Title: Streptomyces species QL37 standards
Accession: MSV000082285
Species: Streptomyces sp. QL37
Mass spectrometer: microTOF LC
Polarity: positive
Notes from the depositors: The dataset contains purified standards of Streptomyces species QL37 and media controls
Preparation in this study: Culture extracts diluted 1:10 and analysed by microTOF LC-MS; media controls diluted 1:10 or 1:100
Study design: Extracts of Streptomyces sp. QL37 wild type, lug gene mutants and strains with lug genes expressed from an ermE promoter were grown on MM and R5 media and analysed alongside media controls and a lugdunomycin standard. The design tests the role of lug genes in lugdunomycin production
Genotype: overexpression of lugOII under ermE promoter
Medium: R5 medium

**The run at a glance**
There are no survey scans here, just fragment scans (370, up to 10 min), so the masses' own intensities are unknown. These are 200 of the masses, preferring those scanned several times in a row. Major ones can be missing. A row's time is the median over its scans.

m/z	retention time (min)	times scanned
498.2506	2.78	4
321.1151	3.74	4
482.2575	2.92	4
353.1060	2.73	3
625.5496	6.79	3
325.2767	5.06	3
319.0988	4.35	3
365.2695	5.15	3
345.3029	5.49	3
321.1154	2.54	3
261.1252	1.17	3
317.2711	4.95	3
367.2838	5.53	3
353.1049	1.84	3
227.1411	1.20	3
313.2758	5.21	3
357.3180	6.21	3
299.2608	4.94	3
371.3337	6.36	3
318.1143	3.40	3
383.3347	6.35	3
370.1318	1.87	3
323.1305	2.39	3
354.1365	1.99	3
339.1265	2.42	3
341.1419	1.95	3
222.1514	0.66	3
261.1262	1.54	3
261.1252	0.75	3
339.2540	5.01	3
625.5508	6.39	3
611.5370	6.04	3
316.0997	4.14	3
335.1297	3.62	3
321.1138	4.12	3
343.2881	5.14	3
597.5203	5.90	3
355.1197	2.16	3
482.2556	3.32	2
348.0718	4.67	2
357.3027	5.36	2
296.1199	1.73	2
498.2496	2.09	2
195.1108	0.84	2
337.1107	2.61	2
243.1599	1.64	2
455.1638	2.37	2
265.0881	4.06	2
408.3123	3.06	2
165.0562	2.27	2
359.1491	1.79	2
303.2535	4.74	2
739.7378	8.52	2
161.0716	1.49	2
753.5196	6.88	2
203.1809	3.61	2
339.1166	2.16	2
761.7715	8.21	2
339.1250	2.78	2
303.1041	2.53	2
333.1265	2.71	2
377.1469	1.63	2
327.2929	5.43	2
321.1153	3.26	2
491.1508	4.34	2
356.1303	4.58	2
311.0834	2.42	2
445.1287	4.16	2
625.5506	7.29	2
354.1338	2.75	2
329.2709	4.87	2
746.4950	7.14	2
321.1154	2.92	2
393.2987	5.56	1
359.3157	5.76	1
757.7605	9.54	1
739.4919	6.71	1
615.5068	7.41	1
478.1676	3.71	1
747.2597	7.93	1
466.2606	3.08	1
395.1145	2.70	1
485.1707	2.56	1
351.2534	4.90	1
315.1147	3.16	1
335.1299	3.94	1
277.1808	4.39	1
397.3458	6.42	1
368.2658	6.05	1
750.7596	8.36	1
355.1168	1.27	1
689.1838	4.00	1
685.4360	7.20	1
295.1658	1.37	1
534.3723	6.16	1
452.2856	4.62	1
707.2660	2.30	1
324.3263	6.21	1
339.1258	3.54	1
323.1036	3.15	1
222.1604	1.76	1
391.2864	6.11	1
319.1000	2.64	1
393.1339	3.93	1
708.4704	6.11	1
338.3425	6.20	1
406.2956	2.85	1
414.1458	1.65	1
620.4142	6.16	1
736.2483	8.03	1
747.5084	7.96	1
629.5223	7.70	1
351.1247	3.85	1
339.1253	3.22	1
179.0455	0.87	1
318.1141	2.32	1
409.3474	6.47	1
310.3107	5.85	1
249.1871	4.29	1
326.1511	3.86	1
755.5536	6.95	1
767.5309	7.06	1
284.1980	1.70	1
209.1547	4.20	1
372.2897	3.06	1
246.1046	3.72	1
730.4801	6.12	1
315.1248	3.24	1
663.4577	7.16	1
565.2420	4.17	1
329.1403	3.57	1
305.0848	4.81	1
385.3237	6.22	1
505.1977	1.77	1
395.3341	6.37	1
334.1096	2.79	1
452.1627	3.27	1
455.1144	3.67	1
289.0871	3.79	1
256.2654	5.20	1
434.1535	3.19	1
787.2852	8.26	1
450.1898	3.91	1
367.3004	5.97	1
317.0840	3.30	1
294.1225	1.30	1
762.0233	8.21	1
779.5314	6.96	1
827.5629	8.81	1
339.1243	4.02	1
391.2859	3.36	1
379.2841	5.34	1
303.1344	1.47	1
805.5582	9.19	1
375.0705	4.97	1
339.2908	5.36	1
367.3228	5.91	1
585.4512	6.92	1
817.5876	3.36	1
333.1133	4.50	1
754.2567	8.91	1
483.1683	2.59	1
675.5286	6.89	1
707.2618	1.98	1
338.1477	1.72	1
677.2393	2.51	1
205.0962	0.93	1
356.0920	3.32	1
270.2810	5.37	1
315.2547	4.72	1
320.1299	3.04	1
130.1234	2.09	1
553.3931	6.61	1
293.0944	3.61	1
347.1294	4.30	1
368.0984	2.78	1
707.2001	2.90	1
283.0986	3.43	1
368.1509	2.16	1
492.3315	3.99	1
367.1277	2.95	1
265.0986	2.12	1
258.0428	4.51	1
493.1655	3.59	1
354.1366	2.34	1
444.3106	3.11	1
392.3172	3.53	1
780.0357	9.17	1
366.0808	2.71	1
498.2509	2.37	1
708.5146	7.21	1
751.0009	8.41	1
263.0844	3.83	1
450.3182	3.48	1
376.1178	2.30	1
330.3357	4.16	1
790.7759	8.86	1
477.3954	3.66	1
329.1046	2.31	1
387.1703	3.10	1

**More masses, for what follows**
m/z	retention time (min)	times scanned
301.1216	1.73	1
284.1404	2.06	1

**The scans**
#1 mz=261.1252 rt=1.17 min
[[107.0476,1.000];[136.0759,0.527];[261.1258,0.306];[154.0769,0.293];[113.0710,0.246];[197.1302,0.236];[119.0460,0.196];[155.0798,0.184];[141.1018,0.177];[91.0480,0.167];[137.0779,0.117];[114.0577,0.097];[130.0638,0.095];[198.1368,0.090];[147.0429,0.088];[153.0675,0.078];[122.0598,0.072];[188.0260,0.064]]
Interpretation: Formula C14H16N2O3, ion [M+H]+. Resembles cyclo(tyrosyl-prolyl) (O=C1NC(Cc2ccc(O)cc2)C(=O)N2CCCC12) but not peak for peak; possibly an isomer.
Peak assignments: 261.1258 precursor; 155.0798 C7H11N2O2+; 153.0675 C7H9N2O2+; 147.0429 C9H7O2+; 136.0759 C8H10NO+; 119.0460 C3H7N2O3+; 113.0710 C5H9N2O+; 107.0476 C7H7O+

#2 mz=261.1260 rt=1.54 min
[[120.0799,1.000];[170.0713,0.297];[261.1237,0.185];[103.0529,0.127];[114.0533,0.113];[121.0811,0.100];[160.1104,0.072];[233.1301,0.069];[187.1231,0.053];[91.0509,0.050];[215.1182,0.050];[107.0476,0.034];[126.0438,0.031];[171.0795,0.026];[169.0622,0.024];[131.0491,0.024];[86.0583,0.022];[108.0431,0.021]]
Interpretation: C14H16N2O3, [M+H]+: cyclo(Phe-4-Hyp) or an isomer (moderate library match). O=C1NC(Cc2ccccc2)C(=O)N2CC(O)CC12. Class: Carboxylic acids and derivatives.
Peak assignments: 261.1237 precursor; 233.1301 C13H17N2O2+; 215.1182 C13H15N2O+; 187.1231 C12H15N2+; 131.0491 C9H7O+; 120.0799 C8H10N+; 114.0533 C5H8NO2+; 103.0529 C8H7+

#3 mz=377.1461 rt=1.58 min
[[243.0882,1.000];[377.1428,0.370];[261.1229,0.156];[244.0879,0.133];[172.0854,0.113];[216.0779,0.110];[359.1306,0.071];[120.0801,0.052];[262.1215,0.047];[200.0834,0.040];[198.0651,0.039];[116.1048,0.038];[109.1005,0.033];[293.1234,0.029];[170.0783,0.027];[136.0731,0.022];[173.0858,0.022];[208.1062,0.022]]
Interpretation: [M+H]+ of C17H20N4O6: Riboflavin, Cc1cc2nc3c(=O)[nH]c(=O)nc-3n(CC(O)C(O)C(O)CO)c2cc1C. Class: Pteridines and derivatives.
Peak assignments: 377.1428 precursor; 359.1306 C17H19N4O5+; 261.1229 C14H17N2O3+; 244.0879 C16H10N3+; 216.0779 C11H10N3O2+; 172.0854 C10H10N3+; 120.0801 C8H10N+
Structure candidates for C17H20N4O6 [M+H]+, most likely first: Riboflavin, Cc1cc2nc3c(=O)[nH]c(=O)nc-3n(CC(O)C(O)C(O)CO)c2cc1C, p=91%; none of these, p=9%

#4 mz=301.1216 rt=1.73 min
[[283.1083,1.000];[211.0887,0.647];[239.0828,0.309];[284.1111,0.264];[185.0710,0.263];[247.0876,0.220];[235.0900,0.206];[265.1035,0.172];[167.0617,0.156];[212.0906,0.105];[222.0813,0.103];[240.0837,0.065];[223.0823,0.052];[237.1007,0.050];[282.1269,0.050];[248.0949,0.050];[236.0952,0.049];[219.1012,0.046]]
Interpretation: Tentatively 3,4,5-trihydroxy-1-(9H-pyrido[3,4-b]indol-1-yl)pentan-1-one, O=C(CC(O)C(O)CO)c1nccc2c1[nH]c1ccccc12 (C16H16N2O4, [M+H]+).
Peak assignments: 283.1083 C16H15N2O3+; 247.0876 C16H11N2O+; 239.0828 C14H11N2O2+; 237.1007 C15H13N2O+; 219.1012 C13H15O3+; 211.0887 C13H11N2O+; 185.0710 C11H9N2O+; 167.0617 C11H7N2+
Structure candidates for C16H16N2O4 [M+H]+, most likely first: 3,4,5-trihydroxy-1-(9H-pyrido[3,4-b]indol-1-yl)pentan-1-one, O=C(CC(O)C(O)CO)c1nccc2c1[nH]c1ccccc12, p=53%; 3,4,5-trihydroxy-2-(9H-pyrido[3,4-b]indol-1-yl)pentanal, O=CC(c1nccc2c1[nH]c1ccccc12)C(O)C(O)CO, p=4%; none of these, p=43%

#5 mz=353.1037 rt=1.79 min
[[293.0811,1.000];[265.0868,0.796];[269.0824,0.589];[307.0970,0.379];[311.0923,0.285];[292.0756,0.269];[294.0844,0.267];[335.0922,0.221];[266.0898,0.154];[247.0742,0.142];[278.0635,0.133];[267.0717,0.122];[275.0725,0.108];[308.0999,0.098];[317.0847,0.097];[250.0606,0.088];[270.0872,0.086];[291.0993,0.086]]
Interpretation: Tentatively COc1cccc2c1C(=O)c1c(O)cc3c(c1C2=O)C(=O)CC(C)(O)C3 or a related isomer (C20H16O6, [M+H]+).
Peak assignments: 335.0922 C20H15O5+; 311.0923 C18H15O5+; 307.0970 C19H15O4+; 293.0811 C18H13O4+; 291.0993 C19H15O3+; 275.0725 C18H11O3+; 269.0824 C16H13O4+; 265.0868 C17H13O3+; 247.0742 C17H11O2+
Structure candidates for C20H16O6 [M+H]+, most likely first: COc1cccc2c1C(=O)c1c(O)cc3c(c1C2=O)C(=O)CC(C)(O)C3, p=10%; none of these, p=90%

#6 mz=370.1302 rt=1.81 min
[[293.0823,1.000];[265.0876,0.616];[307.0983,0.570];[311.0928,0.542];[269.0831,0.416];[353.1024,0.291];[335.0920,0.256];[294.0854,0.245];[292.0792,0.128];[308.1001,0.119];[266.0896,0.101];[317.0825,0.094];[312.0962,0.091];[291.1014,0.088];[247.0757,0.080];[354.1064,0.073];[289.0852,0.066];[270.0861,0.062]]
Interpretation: Appears at about the same time as scan 5, and the two masses fit one molecule, C20H16O6, as [M+H]+ there and [M+NH4]+ here. That would make the ion C20H20NO6+.
Peak assignments: 353.1024 C20H17O6+; 335.0920 C20H15O5+; 317.0825 C20H13O4+; 311.0928 C18H15O5+; 307.0983 C19H15O4+; 293.0823 C18H13O4+; 292.0792 C14H14NO6+; 291.1014 C19H15O3+; 289.0852 C19H13O3+; 265.0876 C17H13O3+; 247.0757 C17H11O2+

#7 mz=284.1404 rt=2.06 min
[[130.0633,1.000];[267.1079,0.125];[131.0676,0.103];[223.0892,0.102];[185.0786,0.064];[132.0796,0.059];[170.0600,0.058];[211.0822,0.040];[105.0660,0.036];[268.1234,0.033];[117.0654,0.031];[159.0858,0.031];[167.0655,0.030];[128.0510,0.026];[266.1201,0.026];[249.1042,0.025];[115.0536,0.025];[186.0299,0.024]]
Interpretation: cyclo(L-Trp-L-Pro), O=C1NC(Cc2c[nH]c3ccccc23)C(=O)N2CCCC12 or a close isomer (C16H17N3O2, [M+H]+). Class: Carboxylic acids and derivatives.
Peak assignments: 223.0892 C14H11N2O+; 170.0600 C11H8NO+; 132.0796 C9H10N+; 130.0633 C9H8N+

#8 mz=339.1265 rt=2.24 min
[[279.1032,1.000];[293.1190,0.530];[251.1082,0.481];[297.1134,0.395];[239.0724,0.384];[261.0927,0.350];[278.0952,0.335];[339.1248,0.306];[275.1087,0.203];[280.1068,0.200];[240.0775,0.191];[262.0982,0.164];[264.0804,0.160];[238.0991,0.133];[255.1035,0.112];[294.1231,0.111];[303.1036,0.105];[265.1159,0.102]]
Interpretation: Ion C20H19O5+, likely [M+H]+ of C20H18O5; structure open.
Peak assignments: 339.1248 precursor; 303.1036 C20H15O3+; 297.1134 C18H17O4+; 293.1190 C19H17O3+; 279.1032 C18H15O3+; 275.1087 C19H15O2+; 261.0927 C18H13O2+; 255.1035 C16H15O3+; 251.1082 C17H15O2+; 239.0724 C15H11O3+
Structure candidates for C20H18O5 [M+H]+, most likely first: COc1cccc2c1C1Oc3ccc4c(c3C2O1)C(=O)CC(C)(O)C4, p=33%; COc1cccc2c1C1OC2C23OC12C=CC1=C3C(=O)CC(C)(O)C1, p=8%; 12-deoxo-12-hydroxy-8-O-methyltetrangomycin, COc1cccc2c1C(=O)c1ccc3c(c1C2O)C(=O)CC(C)(O)C3, p=7%; none of these, p=52%

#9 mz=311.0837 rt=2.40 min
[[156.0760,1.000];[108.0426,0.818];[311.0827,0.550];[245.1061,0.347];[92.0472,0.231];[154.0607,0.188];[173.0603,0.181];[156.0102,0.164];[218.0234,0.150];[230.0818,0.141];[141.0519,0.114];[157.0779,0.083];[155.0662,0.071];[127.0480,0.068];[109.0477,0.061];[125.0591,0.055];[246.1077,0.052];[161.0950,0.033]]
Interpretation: [M+H]+ of C12H14N4O4S, probably Sulfadimethoxine, COc1cc(NS(=O)(=O)c2ccc(N)cc2)nc(OC)n1.
Peak assignments: 311.0827 precursor; 245.1061 C12H13N4O2+; 218.0234 C6H8N3O4S+ from *S(=O)(=O)Nc1cc(OC)nc(OC)n1; 156.0760 C6H10N3O2+ from *Nc1cc(OC)nc(OC)n1; 154.0607 C6H8N3O2+ from *Nc1cc(OC)nc(OC)n1; 125.0591 C7H9O2+
Structure candidates for C12H14N4O4S [M+H]+, most likely first: Sulfadimethoxine, COc1cc(NS(=O)(=O)c2ccc(N)cc2)nc(OC)n1, p=76%; sulphamoprine, COc1cc(OC)nc(NS(=O)(=O)c2ccc(N)cc2)n1, p=9%; Sulfadoxine, COc1ncnc(NS(=O)(=O)c2ccc(N)cc2)c1OC, p=5%; none of these, p=10%

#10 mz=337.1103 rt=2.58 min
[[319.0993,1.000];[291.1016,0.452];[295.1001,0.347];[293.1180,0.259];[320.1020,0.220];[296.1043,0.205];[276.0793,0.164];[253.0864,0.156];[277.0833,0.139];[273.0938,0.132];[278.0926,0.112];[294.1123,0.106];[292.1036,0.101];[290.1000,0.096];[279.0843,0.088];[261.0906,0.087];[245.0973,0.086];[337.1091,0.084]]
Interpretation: [M+H]+ of C20H16O5, probably COc1cccc2c1C(=O)c1ccc3c(c1C2=O)C(=O)CC(C)(O)C3.
Peak assignments: 337.1091 precursor; 319.0993 C20H15O4+; 293.1180 C19H17O3+; 291.1016 C19H15O3+; 277.0833 C18H13O3+; 273.0938 C19H13O2+; 261.0906 C18H13O2+; 253.0864 C16H13O3+; 245.0973 C18H13O+
Structure candidates for C20H16O5 [M+H]+, most likely first: COc1cccc2c1C(=O)c1ccc3c(c1C2=O)C(=O)CC(C)(O)C3, p=83%; none of these, p=17%

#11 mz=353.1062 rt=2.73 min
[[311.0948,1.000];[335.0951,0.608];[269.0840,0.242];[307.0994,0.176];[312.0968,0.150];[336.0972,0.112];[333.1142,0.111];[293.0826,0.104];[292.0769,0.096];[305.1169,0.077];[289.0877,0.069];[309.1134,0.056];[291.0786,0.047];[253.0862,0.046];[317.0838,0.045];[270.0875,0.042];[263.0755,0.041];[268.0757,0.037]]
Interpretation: COc1cccc2c1C(=O)c1c(O)cc3c(c1C2=O)C(=O)CC(C)(O)C3 or a close isomer (C20H16O6, [M+H]+). Class: Angucyclines.
Peak assignments: 335.0951 C20H15O5+; 317.0838 C20H13O4+; 311.0948 C18H15O5+; 309.1134 C19H17O4+; 307.0994 C19H15O4+; 293.0826 C18H13O4+; 289.0877 C19H13O3+; 253.0862 C16H13O3+
Structure candidates for C20H16O6 [M+H]+, most likely first: COc1cccc2c1C(=O)c1c(O)cc3c(c1C2=O)C(=O)CC(C)(O)C3, p=46%; none of these, p=54%

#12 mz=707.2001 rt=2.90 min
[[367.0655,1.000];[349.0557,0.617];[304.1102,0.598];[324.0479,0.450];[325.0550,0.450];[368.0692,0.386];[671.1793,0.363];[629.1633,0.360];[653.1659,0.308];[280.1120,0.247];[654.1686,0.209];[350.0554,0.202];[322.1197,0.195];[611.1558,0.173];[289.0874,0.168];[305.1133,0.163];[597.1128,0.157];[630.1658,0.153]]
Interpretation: Tentatively Thioangucycline C, COc1cccc2c1C(=O)c1c(Sc3cc4c(c5c3C(O)c3c(OC)cccc3C5O)C(=O)CC(C)(O)C4)cc3c(c1C2=O)C(=O)CC(C)(O)C3 (C40H34O10S, [M+H]+).
Peak assignments: 671.1793 C40H31O8S+; 653.1659 C40H29O7S+; 629.1633 C38H29O7S+; 611.1558 C38H27O6S+
Structure candidates for C40H34O10S [M+H]+, most likely first: Thioangucycline C, COc1cccc2c1C(=O)c1c(Sc3cc4c(c5c3C(O)c3c(OC)cccc3C5O)C(=O)CC(C)(O)C4)cc3c(c1C2=O)C(=O)CC(C)(O)C3, p=57%; none of these, p=43%

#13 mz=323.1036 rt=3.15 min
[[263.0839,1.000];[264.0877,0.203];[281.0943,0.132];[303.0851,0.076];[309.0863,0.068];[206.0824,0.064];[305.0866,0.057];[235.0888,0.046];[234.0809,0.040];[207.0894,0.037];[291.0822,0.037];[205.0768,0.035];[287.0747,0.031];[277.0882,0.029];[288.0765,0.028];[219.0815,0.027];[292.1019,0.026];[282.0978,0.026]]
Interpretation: Tentatively COC(=O)c1cc2c([nH]c3ccccc32)c(-c2ccc(CO)o2)n1 (C18H14N2O4, [M+H]+).
Peak assignments: 309.0863 C17H13N2O4+; 281.0943 C16H13N2O3+; 263.0839 C16H11N2O2+; 235.0888 C15H11N2O+
Structure candidates for C18H14N2O4 [M+H]+, most likely first: COC(=O)c1cc2c([nH]c3ccccc32)c(-c2ccc(CO)o2)n1, p=59%; none of these, p=41%

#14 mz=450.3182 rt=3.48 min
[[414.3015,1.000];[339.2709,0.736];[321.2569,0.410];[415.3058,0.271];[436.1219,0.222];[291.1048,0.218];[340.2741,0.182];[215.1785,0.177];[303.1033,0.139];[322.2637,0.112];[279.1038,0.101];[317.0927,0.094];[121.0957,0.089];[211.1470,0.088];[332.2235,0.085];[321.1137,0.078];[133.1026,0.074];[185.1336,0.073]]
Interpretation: Likely Glycoursodeoxycholic acid, CC(CCC(=O)NCC(=O)O)C1CCC2C3C(O)CC4CC(O)CCC4(C)C3CCC12C or a close isomer (C26H43NO5, [M+H]+). A better scan would help confirm this.
Peak assignments: 414.3015 C26H40NO3+; 339.2709 C24H35O+; 332.2235 C20H30NO3+; 321.2569 C24H33+; 215.1785 C16H23+; 211.1470 C16H19+; 185.1336 C14H17+; 133.1026 C10H13+

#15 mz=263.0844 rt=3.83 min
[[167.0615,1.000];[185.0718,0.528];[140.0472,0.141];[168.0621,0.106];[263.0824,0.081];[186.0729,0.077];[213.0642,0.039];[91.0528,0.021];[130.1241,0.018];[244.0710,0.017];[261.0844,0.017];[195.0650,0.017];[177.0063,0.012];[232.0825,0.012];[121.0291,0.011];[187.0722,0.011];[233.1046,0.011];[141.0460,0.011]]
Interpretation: Tentatively furan-2-yl(9H-pyrido[3,4-b]indol-1-yl)methanone, O=C(c1ccco1)c1nccc2c1[nH]c1ccccc12 (C16H10N2O2, [M+H]+).
Peak assignments: 263.0824 precursor; 167.0615 C11H7N2+
Structure candidates for C16H10N2O2 [M+H]+, most likely first: furan-2-yl(9H-pyrido[3,4-b]indol-1-yl)methanone, O=C(c1ccco1)c1nccc2c1[nH]c1ccccc12, p=66%; furan-2-yl(pyrrolo[1,2-a]quinoxalin-4-yl)methanone, O=C(c1ccco1)c1nc2ccccc2n2cccc12, p=3%; none of these, p=31%

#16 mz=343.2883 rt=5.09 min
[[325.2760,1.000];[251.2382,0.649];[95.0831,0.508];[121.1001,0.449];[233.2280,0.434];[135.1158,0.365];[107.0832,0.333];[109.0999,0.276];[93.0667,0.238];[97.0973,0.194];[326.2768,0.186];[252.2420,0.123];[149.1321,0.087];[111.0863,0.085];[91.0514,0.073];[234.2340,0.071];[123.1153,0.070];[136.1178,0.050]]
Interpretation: Lipid MG 17:1 (C20H38O4, [M+H]+); chains and positions are not fixed.
Peak assignments: 325.2760 C20H37O3+; 251.2382 C17H31O+; 233.2280 C17H29+; 149.1321 C11H17+; 135.1158 C10H15+; 123.1153 C9H15+; 121.1001 C9H13+; 109.0999 C8H13+

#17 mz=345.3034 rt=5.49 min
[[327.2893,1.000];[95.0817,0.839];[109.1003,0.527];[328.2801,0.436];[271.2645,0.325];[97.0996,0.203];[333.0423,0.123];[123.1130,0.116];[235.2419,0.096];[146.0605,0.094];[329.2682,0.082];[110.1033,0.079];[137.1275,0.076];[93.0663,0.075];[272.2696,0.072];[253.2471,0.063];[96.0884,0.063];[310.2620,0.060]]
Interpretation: A weak lead: MG 17:0, C20H40O4, [M+H]+.
Peak assignments: 329.2682 C19H37O4+; 327.2893 C20H39O3+; 271.2645 C17H35O2+; 235.2419 C17H31+; 109.1003 C8H13+; 97.0996 C7H13+

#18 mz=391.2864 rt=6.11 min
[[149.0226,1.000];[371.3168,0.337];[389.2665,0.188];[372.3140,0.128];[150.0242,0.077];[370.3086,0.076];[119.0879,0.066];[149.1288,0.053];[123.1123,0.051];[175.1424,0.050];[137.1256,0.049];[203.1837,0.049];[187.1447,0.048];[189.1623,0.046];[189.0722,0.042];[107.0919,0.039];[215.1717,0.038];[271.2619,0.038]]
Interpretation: Tentatively Dioctyl Phthalate, CCCCCCCCOC(=O)c1ccccc1C(=O)OCCCCCCCC or a related isomer (C24H38O4, [M+H]+).
Peak assignments: 189.1623 C14H21+; 149.0226 C8H5O3+

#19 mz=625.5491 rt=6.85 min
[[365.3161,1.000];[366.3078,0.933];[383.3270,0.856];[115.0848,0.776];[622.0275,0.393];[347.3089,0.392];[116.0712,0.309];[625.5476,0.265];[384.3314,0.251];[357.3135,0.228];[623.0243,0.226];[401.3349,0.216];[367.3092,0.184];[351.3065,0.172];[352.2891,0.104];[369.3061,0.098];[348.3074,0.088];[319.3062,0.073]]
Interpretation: Ion C37H73N2O5+, likely [M+H]+ of C37H72N2O5; structure open. Class: Carboxylic acids and derivatives.
Peak assignments: 625.5476 precursor; 401.3349 C22H45N2O4+; 383.3270 C22H43N2O3+; 365.3161 C22H41N2O2+; 357.3135 C20H41N2O3+; 348.3074 C19H42NO4+; 116.0712 C5H10NO2+; 115.0848 C5H11N2O+
Structure candidates for C37H72N2O5 [M+H]+, most likely first: Ornithine-containing lipid, CC(C)CCCCCCCCCCCC(=O)OC(CCCCCCCCCCCC(C)C)CC(=O)NC(CCCN)C(=O)O, p=19%; none of these, p=81%

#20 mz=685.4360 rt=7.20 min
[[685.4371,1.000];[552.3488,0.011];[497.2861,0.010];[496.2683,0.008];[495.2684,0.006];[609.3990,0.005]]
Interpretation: [M+Na]+ of C42H63O4P, probably Tris(2,4-di-tert-butylphenyl)phosphate, CC(C)(C)c1ccc(OP(=O)(Oc2ccc(C(C)(C)C)cc2C(C)(C)C)Oc2ccc(C(C)(C)C)cc2C(C)(C)C)c(C(C)(C)C)c1. This ion alone may not settle the call.
Peak assignments: 685.4371 precursor; 609.3990 C36H59NaO4P+; 497.2861 C30H42O4P+

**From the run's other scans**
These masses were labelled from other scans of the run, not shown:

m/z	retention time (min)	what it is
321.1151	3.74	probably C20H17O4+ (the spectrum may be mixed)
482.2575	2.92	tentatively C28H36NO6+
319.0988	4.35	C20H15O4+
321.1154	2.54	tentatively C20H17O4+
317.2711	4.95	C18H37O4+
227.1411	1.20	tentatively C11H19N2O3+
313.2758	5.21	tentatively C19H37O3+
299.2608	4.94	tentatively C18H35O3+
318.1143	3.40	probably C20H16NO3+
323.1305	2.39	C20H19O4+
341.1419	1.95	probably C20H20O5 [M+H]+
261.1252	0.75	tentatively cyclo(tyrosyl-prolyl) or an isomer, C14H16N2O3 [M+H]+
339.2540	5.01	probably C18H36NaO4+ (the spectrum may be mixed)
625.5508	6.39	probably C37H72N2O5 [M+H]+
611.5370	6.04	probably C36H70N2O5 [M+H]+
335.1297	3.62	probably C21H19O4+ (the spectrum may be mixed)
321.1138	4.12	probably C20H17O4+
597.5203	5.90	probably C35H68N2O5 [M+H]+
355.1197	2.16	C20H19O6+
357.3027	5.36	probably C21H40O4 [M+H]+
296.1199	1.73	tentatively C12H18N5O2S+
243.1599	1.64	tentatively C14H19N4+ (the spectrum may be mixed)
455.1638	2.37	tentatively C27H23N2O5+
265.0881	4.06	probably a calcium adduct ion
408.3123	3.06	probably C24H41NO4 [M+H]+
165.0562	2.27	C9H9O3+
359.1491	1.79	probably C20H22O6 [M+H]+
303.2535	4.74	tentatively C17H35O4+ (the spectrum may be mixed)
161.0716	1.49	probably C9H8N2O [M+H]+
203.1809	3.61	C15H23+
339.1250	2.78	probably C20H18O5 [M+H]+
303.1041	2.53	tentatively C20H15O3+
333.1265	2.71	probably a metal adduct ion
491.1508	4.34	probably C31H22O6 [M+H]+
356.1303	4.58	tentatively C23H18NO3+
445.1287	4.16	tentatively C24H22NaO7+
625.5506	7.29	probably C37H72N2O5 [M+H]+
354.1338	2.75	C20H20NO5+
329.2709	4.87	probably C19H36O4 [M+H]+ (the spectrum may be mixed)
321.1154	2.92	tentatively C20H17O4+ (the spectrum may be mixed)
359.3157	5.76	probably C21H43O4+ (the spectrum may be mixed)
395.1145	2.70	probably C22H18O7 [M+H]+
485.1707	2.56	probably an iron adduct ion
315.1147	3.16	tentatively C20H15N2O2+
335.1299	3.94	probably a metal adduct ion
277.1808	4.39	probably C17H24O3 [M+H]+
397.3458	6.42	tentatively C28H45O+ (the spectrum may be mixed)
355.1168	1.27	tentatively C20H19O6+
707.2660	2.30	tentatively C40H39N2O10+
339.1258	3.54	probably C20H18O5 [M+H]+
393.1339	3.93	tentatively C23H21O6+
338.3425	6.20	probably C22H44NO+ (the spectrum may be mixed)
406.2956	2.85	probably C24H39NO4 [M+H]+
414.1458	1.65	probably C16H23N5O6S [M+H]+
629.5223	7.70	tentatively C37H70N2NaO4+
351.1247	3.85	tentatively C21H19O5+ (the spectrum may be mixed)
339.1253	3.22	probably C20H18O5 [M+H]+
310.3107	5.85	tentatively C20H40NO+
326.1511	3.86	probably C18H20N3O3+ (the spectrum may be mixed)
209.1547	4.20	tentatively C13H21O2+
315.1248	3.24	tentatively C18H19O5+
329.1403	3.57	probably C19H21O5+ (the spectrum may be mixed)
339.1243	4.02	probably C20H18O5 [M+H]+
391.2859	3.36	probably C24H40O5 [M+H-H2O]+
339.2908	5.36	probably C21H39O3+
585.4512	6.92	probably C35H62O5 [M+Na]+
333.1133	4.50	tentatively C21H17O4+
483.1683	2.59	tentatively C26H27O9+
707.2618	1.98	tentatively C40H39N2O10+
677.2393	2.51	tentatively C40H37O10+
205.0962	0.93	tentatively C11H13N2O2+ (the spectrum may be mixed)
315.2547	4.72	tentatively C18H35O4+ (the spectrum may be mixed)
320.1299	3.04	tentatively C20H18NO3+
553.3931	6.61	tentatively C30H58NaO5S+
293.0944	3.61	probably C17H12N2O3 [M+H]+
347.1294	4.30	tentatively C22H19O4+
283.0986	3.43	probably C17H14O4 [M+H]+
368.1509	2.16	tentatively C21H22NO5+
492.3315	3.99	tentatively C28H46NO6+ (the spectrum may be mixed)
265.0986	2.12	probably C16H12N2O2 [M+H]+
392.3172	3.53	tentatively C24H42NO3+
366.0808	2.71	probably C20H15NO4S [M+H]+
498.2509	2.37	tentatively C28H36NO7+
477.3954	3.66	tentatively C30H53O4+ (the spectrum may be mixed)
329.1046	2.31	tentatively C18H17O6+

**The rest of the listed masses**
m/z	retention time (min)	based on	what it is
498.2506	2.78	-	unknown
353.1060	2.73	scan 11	COc1cccc2c1C(=O)c1c(O)cc3c(c1C2=O)C(=O)CC(C)(O)C3 or an isomer, C20H16O6 [M+H]+
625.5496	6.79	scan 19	probably C37H72N2O5 [M+H]+
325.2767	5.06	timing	probably [M+H-H2O]+ of the molecule that gives 343.2881 (MG 17:1)
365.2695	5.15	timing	probably [M+Na]+ of the molecule that gives 343.2881 (MG 17:1)
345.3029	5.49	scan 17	tentatively MG 17:0, C20H40O4 [M+H]+
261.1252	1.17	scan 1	tentatively cyclo(tyrosyl-prolyl) or an isomer, C14H16N2O3 [M+H]+
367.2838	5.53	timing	probably [M+Na]+ of the molecule that gives 345.3029 (tentatively MG 17:0)
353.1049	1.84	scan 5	tentatively COc1cccc2c1C(=O)c1c(O)cc3c(c1C2=O)C(=O)CC(C)(O)C3 or an isomer, C20H16O6 [M+H]+
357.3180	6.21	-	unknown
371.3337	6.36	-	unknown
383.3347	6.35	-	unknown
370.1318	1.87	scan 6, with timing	probably [M+NH4]+ of the molecule that gives 353.1049 (C20H16O6)
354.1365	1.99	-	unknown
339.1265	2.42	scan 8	probably C20H18O5 [M+H]+
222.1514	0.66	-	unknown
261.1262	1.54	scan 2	tentatively cyclo(Phe-4-Hyp) or an isomer, C14H16N2O3 [M+H]+
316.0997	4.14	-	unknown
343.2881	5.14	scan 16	MG 17:1, C20H38O4 [M+H]+
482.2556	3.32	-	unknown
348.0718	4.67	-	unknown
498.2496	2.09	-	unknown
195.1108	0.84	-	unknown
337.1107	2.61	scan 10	likely COc1cccc2c1C(=O)c1ccc3c(c1C2=O)C(=O)CC(C)(O)C3, C20H16O5 [M+H]+
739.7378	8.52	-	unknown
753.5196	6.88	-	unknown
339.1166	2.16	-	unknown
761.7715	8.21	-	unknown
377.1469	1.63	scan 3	Riboflavin, C17H20N4O6 [M+H]+
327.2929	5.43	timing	probably [M+H-H2O]+ of the molecule that gives 345.3029 (tentatively MG 17:0)
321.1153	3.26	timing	probably [M+H-H2O]+ of the molecule that gives 339.1253 (C20H18O5)
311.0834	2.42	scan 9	likely Sulfadimethoxine, C12H14N4O4S [M+H]+, often an added standard
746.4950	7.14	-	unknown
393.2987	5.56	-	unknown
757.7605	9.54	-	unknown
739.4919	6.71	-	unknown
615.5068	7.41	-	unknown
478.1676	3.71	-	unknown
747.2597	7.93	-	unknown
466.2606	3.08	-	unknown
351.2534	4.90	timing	probably [M+Na]+ of the molecule that gives 329.2709 (C19H36O4)
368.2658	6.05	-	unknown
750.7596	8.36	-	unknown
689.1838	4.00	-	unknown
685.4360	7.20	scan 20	likely Tris(2,4-di-tert-butylphenyl)phosphate, C42H63O4P [M+Na]+, usually a lab contaminant
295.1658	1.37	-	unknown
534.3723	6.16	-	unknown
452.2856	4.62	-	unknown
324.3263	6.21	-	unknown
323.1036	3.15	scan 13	tentatively COC(=O)c1cc2c([nH]c3ccccc32)c(-c2ccc(CO)o2)n1, C18H14N2O4 [M+H]+
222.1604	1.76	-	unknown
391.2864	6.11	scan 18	tentatively Dioctyl Phthalate or an isomer, C24H38O4 [M+H]+, usually a lab contaminant
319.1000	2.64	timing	probably [M+H-H2O]+ of the molecule that gives 337.1107 (C20H16O5)
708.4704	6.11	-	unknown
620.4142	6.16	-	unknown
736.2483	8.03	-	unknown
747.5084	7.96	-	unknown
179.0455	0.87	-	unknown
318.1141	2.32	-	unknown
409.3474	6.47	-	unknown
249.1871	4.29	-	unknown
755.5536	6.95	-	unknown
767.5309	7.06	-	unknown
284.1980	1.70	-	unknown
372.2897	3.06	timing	probably [M+H-2H2O]+ of the molecule that gives 408.3123 (C24H41NO4)
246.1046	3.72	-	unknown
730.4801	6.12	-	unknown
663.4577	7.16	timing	probably [M+H]+ of the molecule that gives 685.4360 (likely Tris(2,4-di-tert-butylphenyl)phosphate), usually a lab contaminant
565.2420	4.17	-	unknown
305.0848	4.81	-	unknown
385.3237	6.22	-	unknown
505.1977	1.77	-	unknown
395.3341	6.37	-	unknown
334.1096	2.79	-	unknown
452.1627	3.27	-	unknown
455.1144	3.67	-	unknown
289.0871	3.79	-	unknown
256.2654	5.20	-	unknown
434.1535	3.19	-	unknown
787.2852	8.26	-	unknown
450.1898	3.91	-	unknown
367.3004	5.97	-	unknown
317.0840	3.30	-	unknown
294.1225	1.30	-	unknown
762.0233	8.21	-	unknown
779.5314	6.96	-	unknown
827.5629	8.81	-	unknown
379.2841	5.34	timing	probably [M+Na]+ of the molecule that gives 357.3027 (C21H40O4)
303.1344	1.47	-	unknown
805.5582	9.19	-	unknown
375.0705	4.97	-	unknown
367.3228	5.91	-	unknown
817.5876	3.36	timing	probably [2M+H]+ of the molecule that gives 391.2859 (C24H40O5)
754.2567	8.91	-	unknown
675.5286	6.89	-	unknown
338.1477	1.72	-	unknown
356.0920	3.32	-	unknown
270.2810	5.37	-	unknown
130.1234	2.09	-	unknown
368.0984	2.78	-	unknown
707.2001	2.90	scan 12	tentatively Thioangucycline C, C40H34O10S [M+H]+
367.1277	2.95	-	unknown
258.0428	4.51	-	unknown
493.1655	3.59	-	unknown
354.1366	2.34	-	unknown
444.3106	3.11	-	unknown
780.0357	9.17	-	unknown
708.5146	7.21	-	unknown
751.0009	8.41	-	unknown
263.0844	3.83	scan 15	tentatively furan-2-yl(9H-pyrido[3,4-b]indol-1-yl)methanone, C16H10N2O2 [M+H]+
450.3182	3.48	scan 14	likely Glycoursodeoxycholic acid or an isomer, C26H43NO5 [M+H]+
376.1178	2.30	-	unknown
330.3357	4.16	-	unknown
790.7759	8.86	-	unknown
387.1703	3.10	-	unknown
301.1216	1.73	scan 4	tentatively 3,4,5-trihydroxy-1-(9H-pyrido[3,4-b]indol-1-yl)pentan-1-one, C16H16N2O4 [M+H]+
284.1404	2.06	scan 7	cyclo(L-Trp-L-Pro) or an isomer, C16H17N3O2 [M+H]+

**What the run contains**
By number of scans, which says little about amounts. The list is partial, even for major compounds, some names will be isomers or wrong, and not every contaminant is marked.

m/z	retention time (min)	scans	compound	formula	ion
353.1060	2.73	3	COc1cccc2c1C(=O)c1c(O)cc3c(c1C2=O)C(=O)CC(C)(O)C3 or an isomer	C20H16O6	[M+H]+
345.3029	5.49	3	tentatively MG 17:0	C20H40O4	[M+H]+
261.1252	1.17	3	tentatively cyclo(tyrosyl-prolyl) or an isomer	C14H16N2O3	[M+H]+
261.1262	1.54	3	tentatively cyclo(Phe-4-Hyp) or an isomer	C14H16N2O3	[M+H]+
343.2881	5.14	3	MG 17:1	C20H38O4	[M+H]+
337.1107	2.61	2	likely COc1cccc2c1C(=O)c1ccc3c(c1C2=O)C(=O)CC(C)(O)C3	C20H16O5	[M+H]+
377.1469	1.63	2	Riboflavin	C17H20N4O6	[M+H]+
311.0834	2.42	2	likely Sulfadimethoxine, often an added standard	C12H14N4O4S	[M+H]+
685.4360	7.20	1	likely Tris(2,4-di-tert-butylphenyl)phosphate, usually a lab contaminant	C42H63O4P	[M+Na]+
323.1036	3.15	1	tentatively COC(=O)c1cc2c([nH]c3ccccc32)c(-c2ccc(CO)o2)n1	C18H14N2O4	[M+H]+
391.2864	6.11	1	tentatively Dioctyl Phthalate or an isomer, usually a lab contaminant	C24H38O4	[M+H]+
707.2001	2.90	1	tentatively Thioangucycline C	C40H34O10S	[M+H]+
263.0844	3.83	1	tentatively furan-2-yl(9H-pyrido[3,4-b]indol-1-yl)methanone	C16H10N2O2	[M+H]+
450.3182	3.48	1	likely Glycoursodeoxycholic acid or an isomer	C26H43NO5	[M+H]+
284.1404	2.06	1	cyclo(L-Trp-L-Pro) or an isomer	C16H17N3O2	[M+H]+
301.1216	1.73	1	tentatively 3,4,5-trihydroxy-1-(9H-pyrido[3,4-b]indol-1-yl)pentan-1-one	C16H16N2O4	[M+H]+